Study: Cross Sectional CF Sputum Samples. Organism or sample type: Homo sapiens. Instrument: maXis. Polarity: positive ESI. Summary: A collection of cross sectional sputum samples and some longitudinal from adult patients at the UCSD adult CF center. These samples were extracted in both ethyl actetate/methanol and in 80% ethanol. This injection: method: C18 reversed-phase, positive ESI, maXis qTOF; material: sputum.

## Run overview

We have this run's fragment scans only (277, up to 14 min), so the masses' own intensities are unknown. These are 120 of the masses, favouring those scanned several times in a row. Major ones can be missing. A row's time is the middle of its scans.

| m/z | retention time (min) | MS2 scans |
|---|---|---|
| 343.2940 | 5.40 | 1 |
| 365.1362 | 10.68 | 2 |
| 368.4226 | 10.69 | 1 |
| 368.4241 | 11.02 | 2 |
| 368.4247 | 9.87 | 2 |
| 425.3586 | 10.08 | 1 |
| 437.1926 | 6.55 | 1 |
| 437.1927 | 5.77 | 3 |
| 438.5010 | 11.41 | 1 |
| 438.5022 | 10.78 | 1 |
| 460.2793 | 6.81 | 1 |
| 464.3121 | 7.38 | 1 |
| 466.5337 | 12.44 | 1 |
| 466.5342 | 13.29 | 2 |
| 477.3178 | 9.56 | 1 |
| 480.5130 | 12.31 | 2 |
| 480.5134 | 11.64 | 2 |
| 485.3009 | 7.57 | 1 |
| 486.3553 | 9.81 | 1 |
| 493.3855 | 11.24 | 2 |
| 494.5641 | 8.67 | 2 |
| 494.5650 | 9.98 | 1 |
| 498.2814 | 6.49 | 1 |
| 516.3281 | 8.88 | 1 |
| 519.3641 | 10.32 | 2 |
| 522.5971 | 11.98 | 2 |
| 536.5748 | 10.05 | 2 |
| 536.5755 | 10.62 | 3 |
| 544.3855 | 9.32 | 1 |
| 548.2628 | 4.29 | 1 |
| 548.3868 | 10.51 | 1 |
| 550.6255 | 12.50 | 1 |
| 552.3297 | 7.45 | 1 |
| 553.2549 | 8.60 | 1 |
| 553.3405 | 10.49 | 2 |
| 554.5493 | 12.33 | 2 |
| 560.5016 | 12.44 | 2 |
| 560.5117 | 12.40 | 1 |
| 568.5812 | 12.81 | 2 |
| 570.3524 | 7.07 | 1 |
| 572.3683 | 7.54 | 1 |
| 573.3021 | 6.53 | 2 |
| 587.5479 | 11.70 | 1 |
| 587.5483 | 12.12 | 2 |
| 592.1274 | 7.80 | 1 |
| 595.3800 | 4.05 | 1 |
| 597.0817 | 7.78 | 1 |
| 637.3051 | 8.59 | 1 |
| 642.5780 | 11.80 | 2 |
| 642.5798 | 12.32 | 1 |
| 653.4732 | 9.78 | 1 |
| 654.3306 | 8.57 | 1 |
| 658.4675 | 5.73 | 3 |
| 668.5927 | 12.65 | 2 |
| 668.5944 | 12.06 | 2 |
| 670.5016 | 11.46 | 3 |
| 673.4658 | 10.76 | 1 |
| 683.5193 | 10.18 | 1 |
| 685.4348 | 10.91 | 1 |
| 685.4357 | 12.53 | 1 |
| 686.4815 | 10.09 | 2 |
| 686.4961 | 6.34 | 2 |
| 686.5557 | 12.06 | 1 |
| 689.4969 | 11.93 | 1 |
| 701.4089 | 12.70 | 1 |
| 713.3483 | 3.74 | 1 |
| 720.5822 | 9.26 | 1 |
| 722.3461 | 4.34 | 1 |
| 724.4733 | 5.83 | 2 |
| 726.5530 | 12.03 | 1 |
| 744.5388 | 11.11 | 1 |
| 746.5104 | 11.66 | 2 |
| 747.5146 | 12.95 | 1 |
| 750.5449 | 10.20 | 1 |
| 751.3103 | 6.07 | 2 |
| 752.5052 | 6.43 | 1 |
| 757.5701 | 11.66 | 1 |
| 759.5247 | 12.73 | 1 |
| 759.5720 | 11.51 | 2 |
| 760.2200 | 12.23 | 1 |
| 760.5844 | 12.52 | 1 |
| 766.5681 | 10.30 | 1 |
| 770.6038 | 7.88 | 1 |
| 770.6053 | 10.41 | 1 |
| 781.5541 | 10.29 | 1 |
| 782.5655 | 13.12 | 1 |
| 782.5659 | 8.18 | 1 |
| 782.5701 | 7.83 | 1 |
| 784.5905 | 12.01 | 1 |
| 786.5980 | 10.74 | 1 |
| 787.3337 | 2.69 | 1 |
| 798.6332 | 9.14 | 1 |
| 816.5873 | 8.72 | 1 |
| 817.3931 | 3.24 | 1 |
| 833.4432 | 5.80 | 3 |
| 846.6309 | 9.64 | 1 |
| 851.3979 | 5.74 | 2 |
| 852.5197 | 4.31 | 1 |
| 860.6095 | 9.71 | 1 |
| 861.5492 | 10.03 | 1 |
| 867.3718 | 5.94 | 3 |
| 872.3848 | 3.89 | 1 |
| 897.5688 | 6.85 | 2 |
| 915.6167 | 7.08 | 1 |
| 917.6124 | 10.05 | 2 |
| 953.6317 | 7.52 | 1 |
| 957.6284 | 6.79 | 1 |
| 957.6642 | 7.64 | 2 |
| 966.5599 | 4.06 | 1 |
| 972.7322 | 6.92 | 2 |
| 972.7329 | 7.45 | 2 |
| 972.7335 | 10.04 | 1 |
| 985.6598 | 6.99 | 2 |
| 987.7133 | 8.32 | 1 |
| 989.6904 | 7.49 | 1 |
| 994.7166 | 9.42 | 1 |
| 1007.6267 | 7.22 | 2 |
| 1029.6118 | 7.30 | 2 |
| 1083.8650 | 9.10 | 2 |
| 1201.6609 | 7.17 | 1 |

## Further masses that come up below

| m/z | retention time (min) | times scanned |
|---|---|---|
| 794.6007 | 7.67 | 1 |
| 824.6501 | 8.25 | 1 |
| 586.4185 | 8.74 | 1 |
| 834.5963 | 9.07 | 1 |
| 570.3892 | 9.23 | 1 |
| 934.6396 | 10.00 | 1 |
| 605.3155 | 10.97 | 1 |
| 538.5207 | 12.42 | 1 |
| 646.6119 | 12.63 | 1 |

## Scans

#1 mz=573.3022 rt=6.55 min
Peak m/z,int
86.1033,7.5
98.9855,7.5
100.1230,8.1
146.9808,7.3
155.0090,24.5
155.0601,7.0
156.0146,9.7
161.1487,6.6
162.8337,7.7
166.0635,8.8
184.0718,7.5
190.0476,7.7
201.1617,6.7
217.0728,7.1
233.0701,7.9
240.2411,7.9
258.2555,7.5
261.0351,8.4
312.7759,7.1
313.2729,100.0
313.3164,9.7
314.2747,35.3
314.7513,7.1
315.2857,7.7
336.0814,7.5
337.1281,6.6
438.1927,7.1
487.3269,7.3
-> Probably LPI 16:0, C25H49O12P, as [M+H]+. Estimated probability 0.74.
Assigned peaks: 313.2729 C19H37O3+

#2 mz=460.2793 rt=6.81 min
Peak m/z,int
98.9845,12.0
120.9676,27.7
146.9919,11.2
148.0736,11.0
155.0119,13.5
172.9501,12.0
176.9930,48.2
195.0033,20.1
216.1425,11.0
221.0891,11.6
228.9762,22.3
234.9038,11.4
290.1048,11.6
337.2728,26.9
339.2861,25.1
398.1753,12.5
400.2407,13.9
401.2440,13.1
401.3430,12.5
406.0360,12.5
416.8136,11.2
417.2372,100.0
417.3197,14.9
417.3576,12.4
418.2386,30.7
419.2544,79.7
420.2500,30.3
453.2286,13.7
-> Probably LPE O-16:1, C21H44NO6P, as [M+Na]+. Estimated probability 0.71.
Assigned peaks: 120.9676 C2H2O4P+ | 176.9930 C3H7NaO5P+ | 195.0033 C3H9NaO6P+ | 337.2728 C19H38NaO3+ (loss of C2H6NO3P) | 339.2861 C19H40NaO3+ (loss of C2H4NO3P) | 417.2372 C19H39NaO6P+ (loss of C2H5N)

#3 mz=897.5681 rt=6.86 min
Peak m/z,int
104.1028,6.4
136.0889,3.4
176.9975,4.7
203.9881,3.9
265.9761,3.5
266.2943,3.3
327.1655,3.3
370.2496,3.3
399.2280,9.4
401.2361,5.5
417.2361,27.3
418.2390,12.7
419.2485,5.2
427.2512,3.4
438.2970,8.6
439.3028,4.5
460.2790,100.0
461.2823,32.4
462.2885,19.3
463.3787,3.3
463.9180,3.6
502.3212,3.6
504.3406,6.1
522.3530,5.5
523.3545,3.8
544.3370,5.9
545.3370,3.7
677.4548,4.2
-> Comes out with scan 2, and together they fit one molecule, C21H44NO6P, as [M+Na]+ there and [2M+Na]+ here. Tentatively the lipid LPE O-16:1 (C21H44NO6P, [2M+Na]+). This ion alone may not settle the call. Estimated probability 0.61.
Assigned peaks: 504.3406 C24H52NNaO6P+ | 544.3370 C26H52NNaO7P+

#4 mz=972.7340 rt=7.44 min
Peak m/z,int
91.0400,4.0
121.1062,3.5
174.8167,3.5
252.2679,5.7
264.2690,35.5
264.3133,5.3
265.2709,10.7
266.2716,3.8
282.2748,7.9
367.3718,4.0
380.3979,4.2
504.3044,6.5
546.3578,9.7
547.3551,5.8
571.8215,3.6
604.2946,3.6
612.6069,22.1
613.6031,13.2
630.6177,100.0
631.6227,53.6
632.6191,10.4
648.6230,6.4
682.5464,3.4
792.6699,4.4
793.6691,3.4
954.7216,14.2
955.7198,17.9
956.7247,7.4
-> C54H102NO13+; most likely C54H101NO13 as [M+H]+. No structure assigned. Estimated probability 0.96. Likely class: Sphingolipids.
Assigned peaks: 252.2679 C17H34N+ | 264.2690 C18H34N+ | 504.3044 C21H46NO12+ | 612.6069 C42H78NO+ | 630.6177 C42H80NO2+ | 792.6699 C48H90NO7+ (loss of C6H12O6) | 954.7216 C54H100NO12+ (loss of H2O)

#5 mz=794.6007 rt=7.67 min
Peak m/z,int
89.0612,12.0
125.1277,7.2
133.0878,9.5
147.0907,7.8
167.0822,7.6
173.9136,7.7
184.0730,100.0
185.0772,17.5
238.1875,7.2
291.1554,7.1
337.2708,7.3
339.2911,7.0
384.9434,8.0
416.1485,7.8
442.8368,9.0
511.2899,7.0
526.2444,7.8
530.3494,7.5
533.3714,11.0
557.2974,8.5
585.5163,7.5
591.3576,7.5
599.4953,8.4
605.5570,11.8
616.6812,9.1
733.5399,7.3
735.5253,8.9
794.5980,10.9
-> Tentatively the lipid PC O-38:5 (C46H84NO7P, [M+H]+). Estimated probability 0.57.
Assigned peaks: 167.0822 C6H16O3P+ | 184.0730 C5H15NO4P+ | 339.2911 C21H39O3+ | 605.5570 C42H71NO+• | 794.5980 C46H85NO7P+ (precursor)

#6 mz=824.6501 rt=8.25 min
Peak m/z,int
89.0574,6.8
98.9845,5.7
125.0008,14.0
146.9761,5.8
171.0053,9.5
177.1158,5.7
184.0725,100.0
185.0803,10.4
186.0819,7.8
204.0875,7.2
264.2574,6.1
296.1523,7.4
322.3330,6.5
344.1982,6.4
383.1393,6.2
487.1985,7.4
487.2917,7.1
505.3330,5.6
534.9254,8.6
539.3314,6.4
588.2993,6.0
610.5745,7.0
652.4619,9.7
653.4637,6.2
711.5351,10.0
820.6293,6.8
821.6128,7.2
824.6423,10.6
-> Level 3: PC O-40:4 | C48H90NO7P | [M+H]+. Only the total of carbons and double bonds is known.
Assigned peaks: 98.9845 H4O4P+ | 125.0008 C2H6O4P+ | 171.0053 C3H8O6P+ | 184.0725 C5H15NO4P+ | 185.0803 C9H13O4+ | 344.1982 C17H31NO4P+ | 610.5745 C38H76NO4+ | 711.5351 C41H76O7P+ (loss of C7H15N)

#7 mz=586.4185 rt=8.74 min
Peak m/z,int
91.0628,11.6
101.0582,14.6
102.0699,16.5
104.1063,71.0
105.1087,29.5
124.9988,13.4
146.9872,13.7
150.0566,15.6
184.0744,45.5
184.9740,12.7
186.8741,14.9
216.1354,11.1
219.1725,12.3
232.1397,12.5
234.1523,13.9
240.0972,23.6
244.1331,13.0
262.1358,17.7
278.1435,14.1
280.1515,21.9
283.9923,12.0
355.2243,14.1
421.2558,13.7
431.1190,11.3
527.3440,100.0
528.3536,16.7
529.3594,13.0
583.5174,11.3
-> Probably LPC O-22:1, C30H62NO6P, as [M+Na]+.

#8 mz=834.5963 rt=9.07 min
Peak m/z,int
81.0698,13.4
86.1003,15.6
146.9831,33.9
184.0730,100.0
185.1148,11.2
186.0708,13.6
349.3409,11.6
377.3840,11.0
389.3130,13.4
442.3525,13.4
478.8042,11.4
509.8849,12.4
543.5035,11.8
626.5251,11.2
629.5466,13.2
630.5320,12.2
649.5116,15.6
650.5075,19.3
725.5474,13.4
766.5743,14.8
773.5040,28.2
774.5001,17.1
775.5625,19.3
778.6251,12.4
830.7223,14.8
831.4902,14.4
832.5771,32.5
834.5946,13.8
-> Probably PC 40:6, C48H84NO8P, as [M+H]+. Estimated probability 0.74.
Assigned peaks: 81.0698 C6H9+ | 146.9831 C4H4O4P+ | 184.0730 C5H15NO4P+ | 442.3525 C25H48NO5+ | 626.5251 C37H73NO4P+ | 629.5466 C41H73O4+ | 650.5075 C35H73NO7P+ (loss of C13H12O) | 725.5474 C42H78O7P+ (loss of C6H7NO) | 766.5743 C44H81NO7P+ (loss of C4H4O) | 775.5625 C46H80O7P+ (loss of C2H5NO) | 834.5946 C48H85NO8P+ (precursor)

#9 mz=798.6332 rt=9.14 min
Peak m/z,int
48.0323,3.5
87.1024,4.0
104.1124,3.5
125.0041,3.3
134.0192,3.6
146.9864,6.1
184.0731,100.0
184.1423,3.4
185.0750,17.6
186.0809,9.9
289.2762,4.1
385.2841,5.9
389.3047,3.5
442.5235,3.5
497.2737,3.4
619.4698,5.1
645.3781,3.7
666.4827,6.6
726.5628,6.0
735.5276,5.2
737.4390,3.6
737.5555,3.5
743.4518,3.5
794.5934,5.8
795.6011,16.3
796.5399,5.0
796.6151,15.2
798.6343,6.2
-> C46H89NO7P+; most likely C46H88NO7P as [M+H]+. No structure assigned. Estimated probability 0.82.
Assigned peaks: 184.0731 C5H15NO4P+ | 385.2841 C22H42O3P+ | 619.4698 C34H68O7P+ (loss of C12H21N) | 798.6343 C46H89NO7P+ (precursor)

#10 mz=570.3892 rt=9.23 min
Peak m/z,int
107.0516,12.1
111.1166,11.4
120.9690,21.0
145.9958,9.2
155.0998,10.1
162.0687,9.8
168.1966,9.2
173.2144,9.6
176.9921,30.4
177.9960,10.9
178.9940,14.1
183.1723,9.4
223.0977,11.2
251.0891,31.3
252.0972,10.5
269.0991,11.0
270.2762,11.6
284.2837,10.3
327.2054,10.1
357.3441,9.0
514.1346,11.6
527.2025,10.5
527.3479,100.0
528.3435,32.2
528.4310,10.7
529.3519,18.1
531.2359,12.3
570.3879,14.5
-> Tentatively the lipid LPE O-24:2 (C29H58NO6P, [M+Na]+). This ion alone may not settle the call. Estimated probability 0.60.
Assigned peaks: 111.1166 C8H15+ | 120.9690 C2H2O4P+ | 176.9921 C3H7NaO5P+ | 252.0972 C7H20NNaO5P+ | 327.2054 C16H33NaO3P+ | 527.3479 C27H53NaO6P+ (loss of C2H5N) | 528.3435 C26H52NNaO6P+ (loss of C3H6) | 570.3879 C29H58NNaO6P+ (precursor)

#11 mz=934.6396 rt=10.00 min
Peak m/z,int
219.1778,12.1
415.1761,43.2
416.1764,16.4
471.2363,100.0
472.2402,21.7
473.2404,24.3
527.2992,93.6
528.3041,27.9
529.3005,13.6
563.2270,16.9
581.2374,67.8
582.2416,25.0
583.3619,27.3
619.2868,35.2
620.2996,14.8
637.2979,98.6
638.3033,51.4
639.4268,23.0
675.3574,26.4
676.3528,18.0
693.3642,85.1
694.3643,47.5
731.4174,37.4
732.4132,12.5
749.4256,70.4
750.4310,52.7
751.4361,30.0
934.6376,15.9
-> [M+NH4]+ of C56H84O10; best candidate, uncertain: CC(C)(C)c1cc(CCC(=O)OCC(CO)(COC(=O)CCc2cc(C(C)(C)C)c(O)c(C(C)(C)C)c2)COC(=O)CCc2cc(C(C)(C)C)c(O)c(C(C)(C)C)c2)cc(C(C)(C)C)c1O. Estimated probability 0.54.
Assigned peaks: 415.1761 C23H27O7+ | 416.1764 C30H24O2+• | 471.2363 C27H35O7+ | 527.2992 C31H43O7+ | 529.3005 C27H45O10+ | 581.2374 C32H37O10+ | 583.3619 C35H51O7+ | 620.2996 C36H44O9+• | 637.2979 C36H45O10+ | 639.4268 C39H59O7+ | 693.3642 C40H53O10+ | 749.4256 C44H61O10+ (loss of C12H27N) | 750.4310 C44H62O10+• | 751.4361 C44H63O10+ (loss of C12H25N) | 934.6376 C56H88NO10+ (precursor)

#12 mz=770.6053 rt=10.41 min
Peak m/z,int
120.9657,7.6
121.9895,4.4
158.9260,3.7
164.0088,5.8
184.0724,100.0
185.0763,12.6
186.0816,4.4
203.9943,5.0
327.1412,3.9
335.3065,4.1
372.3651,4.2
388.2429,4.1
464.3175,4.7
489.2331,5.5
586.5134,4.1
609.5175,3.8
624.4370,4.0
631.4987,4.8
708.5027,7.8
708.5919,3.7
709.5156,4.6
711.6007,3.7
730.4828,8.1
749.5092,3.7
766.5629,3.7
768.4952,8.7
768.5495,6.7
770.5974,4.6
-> Level 3: PC O-36:3 | C44H84NO7P | [M+H]+. Only the total of carbons and double bonds is known.
Assigned peaks: 184.0724 C5H15NO4P+ | 770.5974 C44H85NO7P+ (precursor)

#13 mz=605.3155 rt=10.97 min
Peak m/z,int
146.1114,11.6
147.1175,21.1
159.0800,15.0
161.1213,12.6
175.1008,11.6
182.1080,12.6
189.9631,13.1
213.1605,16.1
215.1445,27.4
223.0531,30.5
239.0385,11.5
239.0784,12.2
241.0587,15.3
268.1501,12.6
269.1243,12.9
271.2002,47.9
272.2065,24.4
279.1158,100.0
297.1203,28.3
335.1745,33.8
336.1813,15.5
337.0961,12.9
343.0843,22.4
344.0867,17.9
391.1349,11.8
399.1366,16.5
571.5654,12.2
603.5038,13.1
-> [M+H]+ of C33H50O6P2; best candidate, uncertain: Bis (2,4-di-tert-butylphenyl) pentaerythritol diphosphite, CC(C)(C)c1ccc(OP2OCC3(CO2)COP(Oc2ccc(C(C)(C)C)cc2C(C)(C)C)OC3)c(C(C)(C)C)c1.

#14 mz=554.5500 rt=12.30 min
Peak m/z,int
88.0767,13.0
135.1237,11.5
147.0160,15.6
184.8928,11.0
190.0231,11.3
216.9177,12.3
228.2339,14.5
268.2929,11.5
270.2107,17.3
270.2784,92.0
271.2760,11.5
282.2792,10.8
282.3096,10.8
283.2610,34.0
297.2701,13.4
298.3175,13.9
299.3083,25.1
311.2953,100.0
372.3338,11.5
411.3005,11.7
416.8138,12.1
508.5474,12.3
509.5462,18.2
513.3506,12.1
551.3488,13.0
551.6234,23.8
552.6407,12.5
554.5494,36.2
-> Tentatively the lipid Cer 35:0;O2 (C35H71NO3, [M+H]+).

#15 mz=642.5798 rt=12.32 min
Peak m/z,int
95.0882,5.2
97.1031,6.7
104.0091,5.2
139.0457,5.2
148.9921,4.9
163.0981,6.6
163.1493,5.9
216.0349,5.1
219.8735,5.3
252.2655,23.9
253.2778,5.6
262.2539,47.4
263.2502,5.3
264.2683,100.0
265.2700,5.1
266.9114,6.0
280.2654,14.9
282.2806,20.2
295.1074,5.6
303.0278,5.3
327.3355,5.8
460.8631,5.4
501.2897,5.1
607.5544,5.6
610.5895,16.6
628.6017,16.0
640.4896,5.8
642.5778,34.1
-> Probably Cer 42:5;O2, C42H75NO3, as [M+H]+. Estimated probability 0.74.
Assigned peaks: 262.2539 C18H32N+ | 264.2683 C18H34N+ | 280.2654 C18H34NO+ | 282.2806 C18H36NO+ | 642.5778 C42H76NO3+ (precursor)

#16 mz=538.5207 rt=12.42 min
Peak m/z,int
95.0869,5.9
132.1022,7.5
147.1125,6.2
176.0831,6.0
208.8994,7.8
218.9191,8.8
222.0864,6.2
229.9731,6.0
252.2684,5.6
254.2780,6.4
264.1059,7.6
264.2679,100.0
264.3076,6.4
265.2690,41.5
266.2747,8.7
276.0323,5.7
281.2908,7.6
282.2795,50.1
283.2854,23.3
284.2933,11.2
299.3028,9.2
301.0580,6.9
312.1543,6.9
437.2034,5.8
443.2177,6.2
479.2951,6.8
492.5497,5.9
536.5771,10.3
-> The fragments point to ceramide: Cer 18:1;O2/16:0, C34H67NO3, [M+H]+. Double-bond positions are not determined.
Assigned peaks: 132.1022 C6H14NO2+ | 252.2684 C17H34N+ | 264.2679 C18H34N+ | 282.2795 C18H36NO+ | 284.2933 C18H38NO+

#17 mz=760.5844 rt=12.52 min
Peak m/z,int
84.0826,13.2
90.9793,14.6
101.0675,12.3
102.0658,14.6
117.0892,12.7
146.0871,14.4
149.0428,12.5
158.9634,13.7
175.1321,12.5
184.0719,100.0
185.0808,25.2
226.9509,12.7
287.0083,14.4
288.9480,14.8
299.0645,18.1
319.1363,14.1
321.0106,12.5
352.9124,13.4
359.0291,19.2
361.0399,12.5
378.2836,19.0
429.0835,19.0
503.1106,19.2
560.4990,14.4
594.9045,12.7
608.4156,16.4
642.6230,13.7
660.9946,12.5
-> PC 34:1, C42H82NO8P, [M+H]+; phosphatidylcholine by its class-specific fragments.
Assigned peaks: 175.1321 C9H19O3+ | 184.0719 C5H15NO4P+ | 185.0808 C9H13O4+

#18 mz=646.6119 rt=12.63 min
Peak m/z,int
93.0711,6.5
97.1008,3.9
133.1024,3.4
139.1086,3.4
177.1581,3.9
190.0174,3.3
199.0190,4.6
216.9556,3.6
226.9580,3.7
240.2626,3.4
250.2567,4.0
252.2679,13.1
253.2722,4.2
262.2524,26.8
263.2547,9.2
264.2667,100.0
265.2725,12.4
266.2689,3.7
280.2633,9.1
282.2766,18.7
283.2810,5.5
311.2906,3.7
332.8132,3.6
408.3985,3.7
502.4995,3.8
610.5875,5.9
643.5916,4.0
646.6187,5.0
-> Lipid: Cer 18:1;O2/24:2 (C42H79NO3, [M+H]+).
Assigned peaks: 252.2679 C17H34N+ | 262.2524 C18H32N+ | 264.2667 C18H34N+ | 280.2633 C18H34NO+ | 646.6187 C42H80NO3+ (precursor)

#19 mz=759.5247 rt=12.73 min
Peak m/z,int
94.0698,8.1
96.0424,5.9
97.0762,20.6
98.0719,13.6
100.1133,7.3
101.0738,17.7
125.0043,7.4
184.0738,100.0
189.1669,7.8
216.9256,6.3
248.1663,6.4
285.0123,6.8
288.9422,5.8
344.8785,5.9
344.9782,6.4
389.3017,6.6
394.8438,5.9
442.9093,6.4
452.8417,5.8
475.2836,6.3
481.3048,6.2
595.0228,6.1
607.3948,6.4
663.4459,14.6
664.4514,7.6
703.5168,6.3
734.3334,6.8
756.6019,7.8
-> Tentatively the lipid PC 32:4;O (C40H72NO9P, [M+NH4]+). Estimated probability 0.64.
Assigned peaks: 97.0762 C5H9N2+ | 184.0738 C5H15NO4P+ | 389.3017 C20H41N2O5+ | 475.2836 C24H44O7P+ | 607.3948 C31H60O9P+ (loss of C9H16N2) | 664.4514 C34H67NO9P+ (loss of C6H9N)

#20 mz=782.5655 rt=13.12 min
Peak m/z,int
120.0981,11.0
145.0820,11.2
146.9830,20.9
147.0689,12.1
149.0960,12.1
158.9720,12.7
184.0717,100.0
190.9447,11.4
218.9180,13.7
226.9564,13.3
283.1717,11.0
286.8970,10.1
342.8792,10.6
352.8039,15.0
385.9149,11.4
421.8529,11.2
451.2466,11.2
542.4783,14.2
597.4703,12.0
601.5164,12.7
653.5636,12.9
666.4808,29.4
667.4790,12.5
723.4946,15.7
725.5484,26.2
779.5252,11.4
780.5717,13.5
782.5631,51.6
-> Probably PC 36:4, C44H80NO8P, as [M+H]+. Estimated probability 0.74.
Assigned peaks: 146.9830 C4H4O4P+ | 147.0689 C9H9NO+• | 149.0960 C10H13O+ | 158.9720 C4H2NO4P+• | 451.2466 C21H40O8P+ | 542.4783 C32H64NO5+ | 601.5164 C39H69O4+ (loss of C5H12NO4P) | 653.5636 C40H78O4P+ (loss of C4H3NO4) | 666.4808 C38H69NO6P+ (loss of C6H12O2) | 723.4946 C41H72O8P+ (loss of C3H9N) | 725.5484 C42H78O7P+ (loss of C2H3NO) | 782.5631 C44H81NO8P+ (precursor)

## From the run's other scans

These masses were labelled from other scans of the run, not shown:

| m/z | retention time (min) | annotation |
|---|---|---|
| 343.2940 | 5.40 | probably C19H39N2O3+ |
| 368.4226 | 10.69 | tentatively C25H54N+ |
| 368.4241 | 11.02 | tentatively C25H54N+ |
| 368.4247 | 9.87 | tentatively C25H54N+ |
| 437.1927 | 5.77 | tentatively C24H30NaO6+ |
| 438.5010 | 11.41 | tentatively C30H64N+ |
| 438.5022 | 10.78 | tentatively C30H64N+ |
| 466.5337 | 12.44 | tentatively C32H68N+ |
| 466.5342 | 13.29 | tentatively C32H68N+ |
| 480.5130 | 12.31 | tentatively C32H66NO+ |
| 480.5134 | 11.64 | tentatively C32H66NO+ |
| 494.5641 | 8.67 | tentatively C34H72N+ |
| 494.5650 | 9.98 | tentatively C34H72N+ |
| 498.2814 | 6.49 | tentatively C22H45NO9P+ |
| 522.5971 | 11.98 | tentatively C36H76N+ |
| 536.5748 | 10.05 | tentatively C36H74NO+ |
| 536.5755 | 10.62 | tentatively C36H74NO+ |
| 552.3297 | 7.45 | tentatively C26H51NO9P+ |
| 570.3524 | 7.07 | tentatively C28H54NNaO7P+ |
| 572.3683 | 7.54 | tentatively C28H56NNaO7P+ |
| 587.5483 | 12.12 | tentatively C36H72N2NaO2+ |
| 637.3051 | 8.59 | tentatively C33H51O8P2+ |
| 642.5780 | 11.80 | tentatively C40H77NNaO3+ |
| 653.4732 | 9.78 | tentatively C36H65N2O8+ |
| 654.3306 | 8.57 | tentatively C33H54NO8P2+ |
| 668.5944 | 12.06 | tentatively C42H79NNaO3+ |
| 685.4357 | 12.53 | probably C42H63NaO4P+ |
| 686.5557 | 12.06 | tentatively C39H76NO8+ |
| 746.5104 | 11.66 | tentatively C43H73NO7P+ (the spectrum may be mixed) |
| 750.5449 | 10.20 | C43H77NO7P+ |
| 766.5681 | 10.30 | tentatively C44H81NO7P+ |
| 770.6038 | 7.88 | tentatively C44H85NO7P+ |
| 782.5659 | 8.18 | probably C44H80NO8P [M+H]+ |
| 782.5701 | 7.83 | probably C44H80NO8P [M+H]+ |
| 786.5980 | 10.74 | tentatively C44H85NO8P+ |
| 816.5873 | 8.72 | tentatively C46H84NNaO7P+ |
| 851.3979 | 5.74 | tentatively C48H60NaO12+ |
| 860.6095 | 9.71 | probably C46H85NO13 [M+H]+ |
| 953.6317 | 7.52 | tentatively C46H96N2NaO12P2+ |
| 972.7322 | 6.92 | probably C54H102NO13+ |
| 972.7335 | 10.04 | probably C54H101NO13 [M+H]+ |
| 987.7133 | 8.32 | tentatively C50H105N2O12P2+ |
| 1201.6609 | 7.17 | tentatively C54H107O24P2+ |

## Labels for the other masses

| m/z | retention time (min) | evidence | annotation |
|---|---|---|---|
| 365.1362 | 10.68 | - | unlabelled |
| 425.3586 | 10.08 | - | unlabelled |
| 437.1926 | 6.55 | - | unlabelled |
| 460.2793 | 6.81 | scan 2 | likely LPE O-16:1, C21H44NO6P [M+Na]+ |
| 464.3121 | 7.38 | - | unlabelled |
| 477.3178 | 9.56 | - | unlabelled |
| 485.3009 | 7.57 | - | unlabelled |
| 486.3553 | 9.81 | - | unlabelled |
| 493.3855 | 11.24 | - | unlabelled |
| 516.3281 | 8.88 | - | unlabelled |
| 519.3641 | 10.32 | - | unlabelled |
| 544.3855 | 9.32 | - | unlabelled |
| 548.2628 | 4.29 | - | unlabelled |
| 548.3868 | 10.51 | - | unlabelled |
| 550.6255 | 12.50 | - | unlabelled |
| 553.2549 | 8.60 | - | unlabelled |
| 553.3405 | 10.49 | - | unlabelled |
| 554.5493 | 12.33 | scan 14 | tentatively Cer 35:0;O2, C35H71NO3 [M+H]+ |
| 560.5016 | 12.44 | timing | probably [M+Na]+ of the molecule that gives 538.5207 (Cer 18:1;O2/16:0) |
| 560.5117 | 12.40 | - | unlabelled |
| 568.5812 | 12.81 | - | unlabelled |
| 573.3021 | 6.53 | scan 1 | likely LPI 16:0, C25H49O12P [M+H]+ |
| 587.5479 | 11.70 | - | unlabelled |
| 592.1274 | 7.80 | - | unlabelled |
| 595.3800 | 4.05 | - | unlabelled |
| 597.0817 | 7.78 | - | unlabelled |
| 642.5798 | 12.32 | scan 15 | likely Cer 42:5;O2, C42H75NO3 [M+H]+ |
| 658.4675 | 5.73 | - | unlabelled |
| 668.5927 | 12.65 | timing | probably [M+Na]+ of the molecule that gives 646.6119 (Cer 18:1;O2/24:2) |
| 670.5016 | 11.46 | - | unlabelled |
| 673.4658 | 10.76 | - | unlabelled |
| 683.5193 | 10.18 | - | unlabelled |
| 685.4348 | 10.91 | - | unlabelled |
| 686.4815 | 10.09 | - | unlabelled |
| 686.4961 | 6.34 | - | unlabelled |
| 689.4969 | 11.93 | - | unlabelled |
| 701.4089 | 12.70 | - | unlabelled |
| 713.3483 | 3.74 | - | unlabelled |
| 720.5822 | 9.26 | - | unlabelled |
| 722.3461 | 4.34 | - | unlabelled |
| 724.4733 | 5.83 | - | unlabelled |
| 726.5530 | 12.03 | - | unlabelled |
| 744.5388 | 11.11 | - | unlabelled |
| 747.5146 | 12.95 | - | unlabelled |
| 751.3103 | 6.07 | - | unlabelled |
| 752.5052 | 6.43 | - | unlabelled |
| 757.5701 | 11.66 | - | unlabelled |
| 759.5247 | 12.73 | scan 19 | tentatively PC 32:4;O, C40H72NO9P [M+NH4]+ |
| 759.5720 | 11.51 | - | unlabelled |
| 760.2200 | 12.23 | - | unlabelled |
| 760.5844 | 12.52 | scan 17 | PC 34:1, C42H82NO8P [M+H]+ |
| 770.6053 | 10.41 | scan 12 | PC O-36:3, C44H84NO7P [M+H]+ |
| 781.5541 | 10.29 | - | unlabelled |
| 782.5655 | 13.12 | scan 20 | likely PC 36:4, C44H80NO8P [M+H]+ |
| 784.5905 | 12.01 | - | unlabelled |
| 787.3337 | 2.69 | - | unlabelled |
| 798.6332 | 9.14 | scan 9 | probably C46H88NO7P [M+H]+ |
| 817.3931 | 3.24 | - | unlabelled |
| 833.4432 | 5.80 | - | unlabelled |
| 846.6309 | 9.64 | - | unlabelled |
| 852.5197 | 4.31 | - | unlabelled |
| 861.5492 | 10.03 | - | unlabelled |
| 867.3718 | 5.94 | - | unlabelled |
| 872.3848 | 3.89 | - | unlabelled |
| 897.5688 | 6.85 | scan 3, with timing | probably [2M+Na]+ of the molecule that gives 460.2793 (likely LPE O-16:1) |
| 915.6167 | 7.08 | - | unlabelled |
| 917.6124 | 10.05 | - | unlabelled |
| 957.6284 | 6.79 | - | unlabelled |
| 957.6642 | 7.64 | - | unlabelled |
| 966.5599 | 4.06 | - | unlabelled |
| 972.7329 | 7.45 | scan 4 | probably C54H101NO13 [M+H]+ |
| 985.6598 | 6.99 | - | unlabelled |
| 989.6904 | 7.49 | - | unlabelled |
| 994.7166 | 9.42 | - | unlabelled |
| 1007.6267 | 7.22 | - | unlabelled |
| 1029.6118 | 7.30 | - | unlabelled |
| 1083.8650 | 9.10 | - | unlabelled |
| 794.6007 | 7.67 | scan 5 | tentatively PC O-38:5, C46H84NO7P [M+H]+ |
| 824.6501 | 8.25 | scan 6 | PC O-40:4, C48H90NO7P [M+H]+ |
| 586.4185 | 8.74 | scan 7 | likely LPC O-22:1, C30H62NO6P [M+Na]+ |
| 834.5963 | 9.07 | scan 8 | likely PC 40:6, C48H84NO8P [M+H]+ |
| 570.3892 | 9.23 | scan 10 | tentatively LPE O-24:2, C29H58NO6P [M+Na]+ |
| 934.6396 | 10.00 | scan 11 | tentatively CC(C)(C)c1cc(CCC(=O)OCC(CO)(COC(=O)CCc2cc(C(C)(C)C)c(O)c(C(C)(C)C)c2)COC(=O)CCc2cc(C(C)(C)C)c(O)c(C(C)(C)C)c2)cc(C(C)(C)C)c1O, C56H84O10 [M+NH4]+, usually a lab contaminant |
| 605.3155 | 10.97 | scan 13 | tentatively Bis (2,4-di-tert-butylphenyl) pentaerythritol diphosphite, C33H50O6P2 [M+H]+, usually a lab contaminant |
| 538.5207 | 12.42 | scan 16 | Cer 18:1;O2/16:0, C34H67NO3 [M+H]+ |
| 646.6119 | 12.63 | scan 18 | Cer 18:1;O2/24:2, C42H79NO3 [M+H]+ |

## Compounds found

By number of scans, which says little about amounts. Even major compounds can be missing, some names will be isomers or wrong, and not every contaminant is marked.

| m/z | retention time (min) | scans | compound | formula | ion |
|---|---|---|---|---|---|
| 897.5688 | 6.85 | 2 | likely LPE O-16:1 | C21H44NO6P | probably [2M+Na]+ |
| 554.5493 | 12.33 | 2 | tentatively Cer 35:0;O2 | C35H71NO3 | [M+H]+ |
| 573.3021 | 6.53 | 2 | likely LPI 16:0 | C25H49O12P | [M+H]+ |
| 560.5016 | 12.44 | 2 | Cer 18:1;O2/16:0 | C34H67NO3 | probably [M+Na]+ |
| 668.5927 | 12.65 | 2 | Cer 18:1;O2/24:2 | C42H79NO3 | probably [M+Na]+ |
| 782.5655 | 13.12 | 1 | likely PC 36:4 | C44H80NO8P | [M+H]+ |
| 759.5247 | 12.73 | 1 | tentatively PC 32:4;O | C40H72NO9P | [M+NH4]+ |
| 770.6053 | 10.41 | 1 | PC O-36:3 | C44H84NO7P | [M+H]+ |
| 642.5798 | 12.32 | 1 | likely Cer 42:5;O2 | C42H75NO3 | [M+H]+ |
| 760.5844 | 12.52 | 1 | PC 34:1 | C42H82NO8P | [M+H]+ |
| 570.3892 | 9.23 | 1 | tentatively LPE O-24:2 | C29H58NO6P | [M+Na]+ |
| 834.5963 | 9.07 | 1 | likely PC 40:6 | C48H84NO8P | [M+H]+ |
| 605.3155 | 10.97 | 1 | tentatively Bis (2,4-di-tert-butylphenyl) pentaerythritol diphosphite, usually a lab contaminant | C33H50O6P2 | [M+H]+ |
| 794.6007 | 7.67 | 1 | tentatively PC O-38:5 | C46H84NO7P | [M+H]+ |
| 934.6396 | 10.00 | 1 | tentatively CC(C)(C)c1cc(CCC(=O)OCC(CO)(COC(=O)CCc2cc(C(C)(C)C)c(O)c(C(C)(C)C)c2)COC(=O)CCc2cc(C(C)(C)C)c(O)c(C(C)(C)C)c2)cc(C(C)(C)C)c1O, usually a lab contaminant | C56H84O10 | [M+NH4]+ |
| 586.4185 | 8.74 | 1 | likely LPC O-22:1 | C30H62NO6P | [M+Na]+ |
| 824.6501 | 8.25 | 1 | PC O-40:4 | C48H90NO7P | [M+H]+ |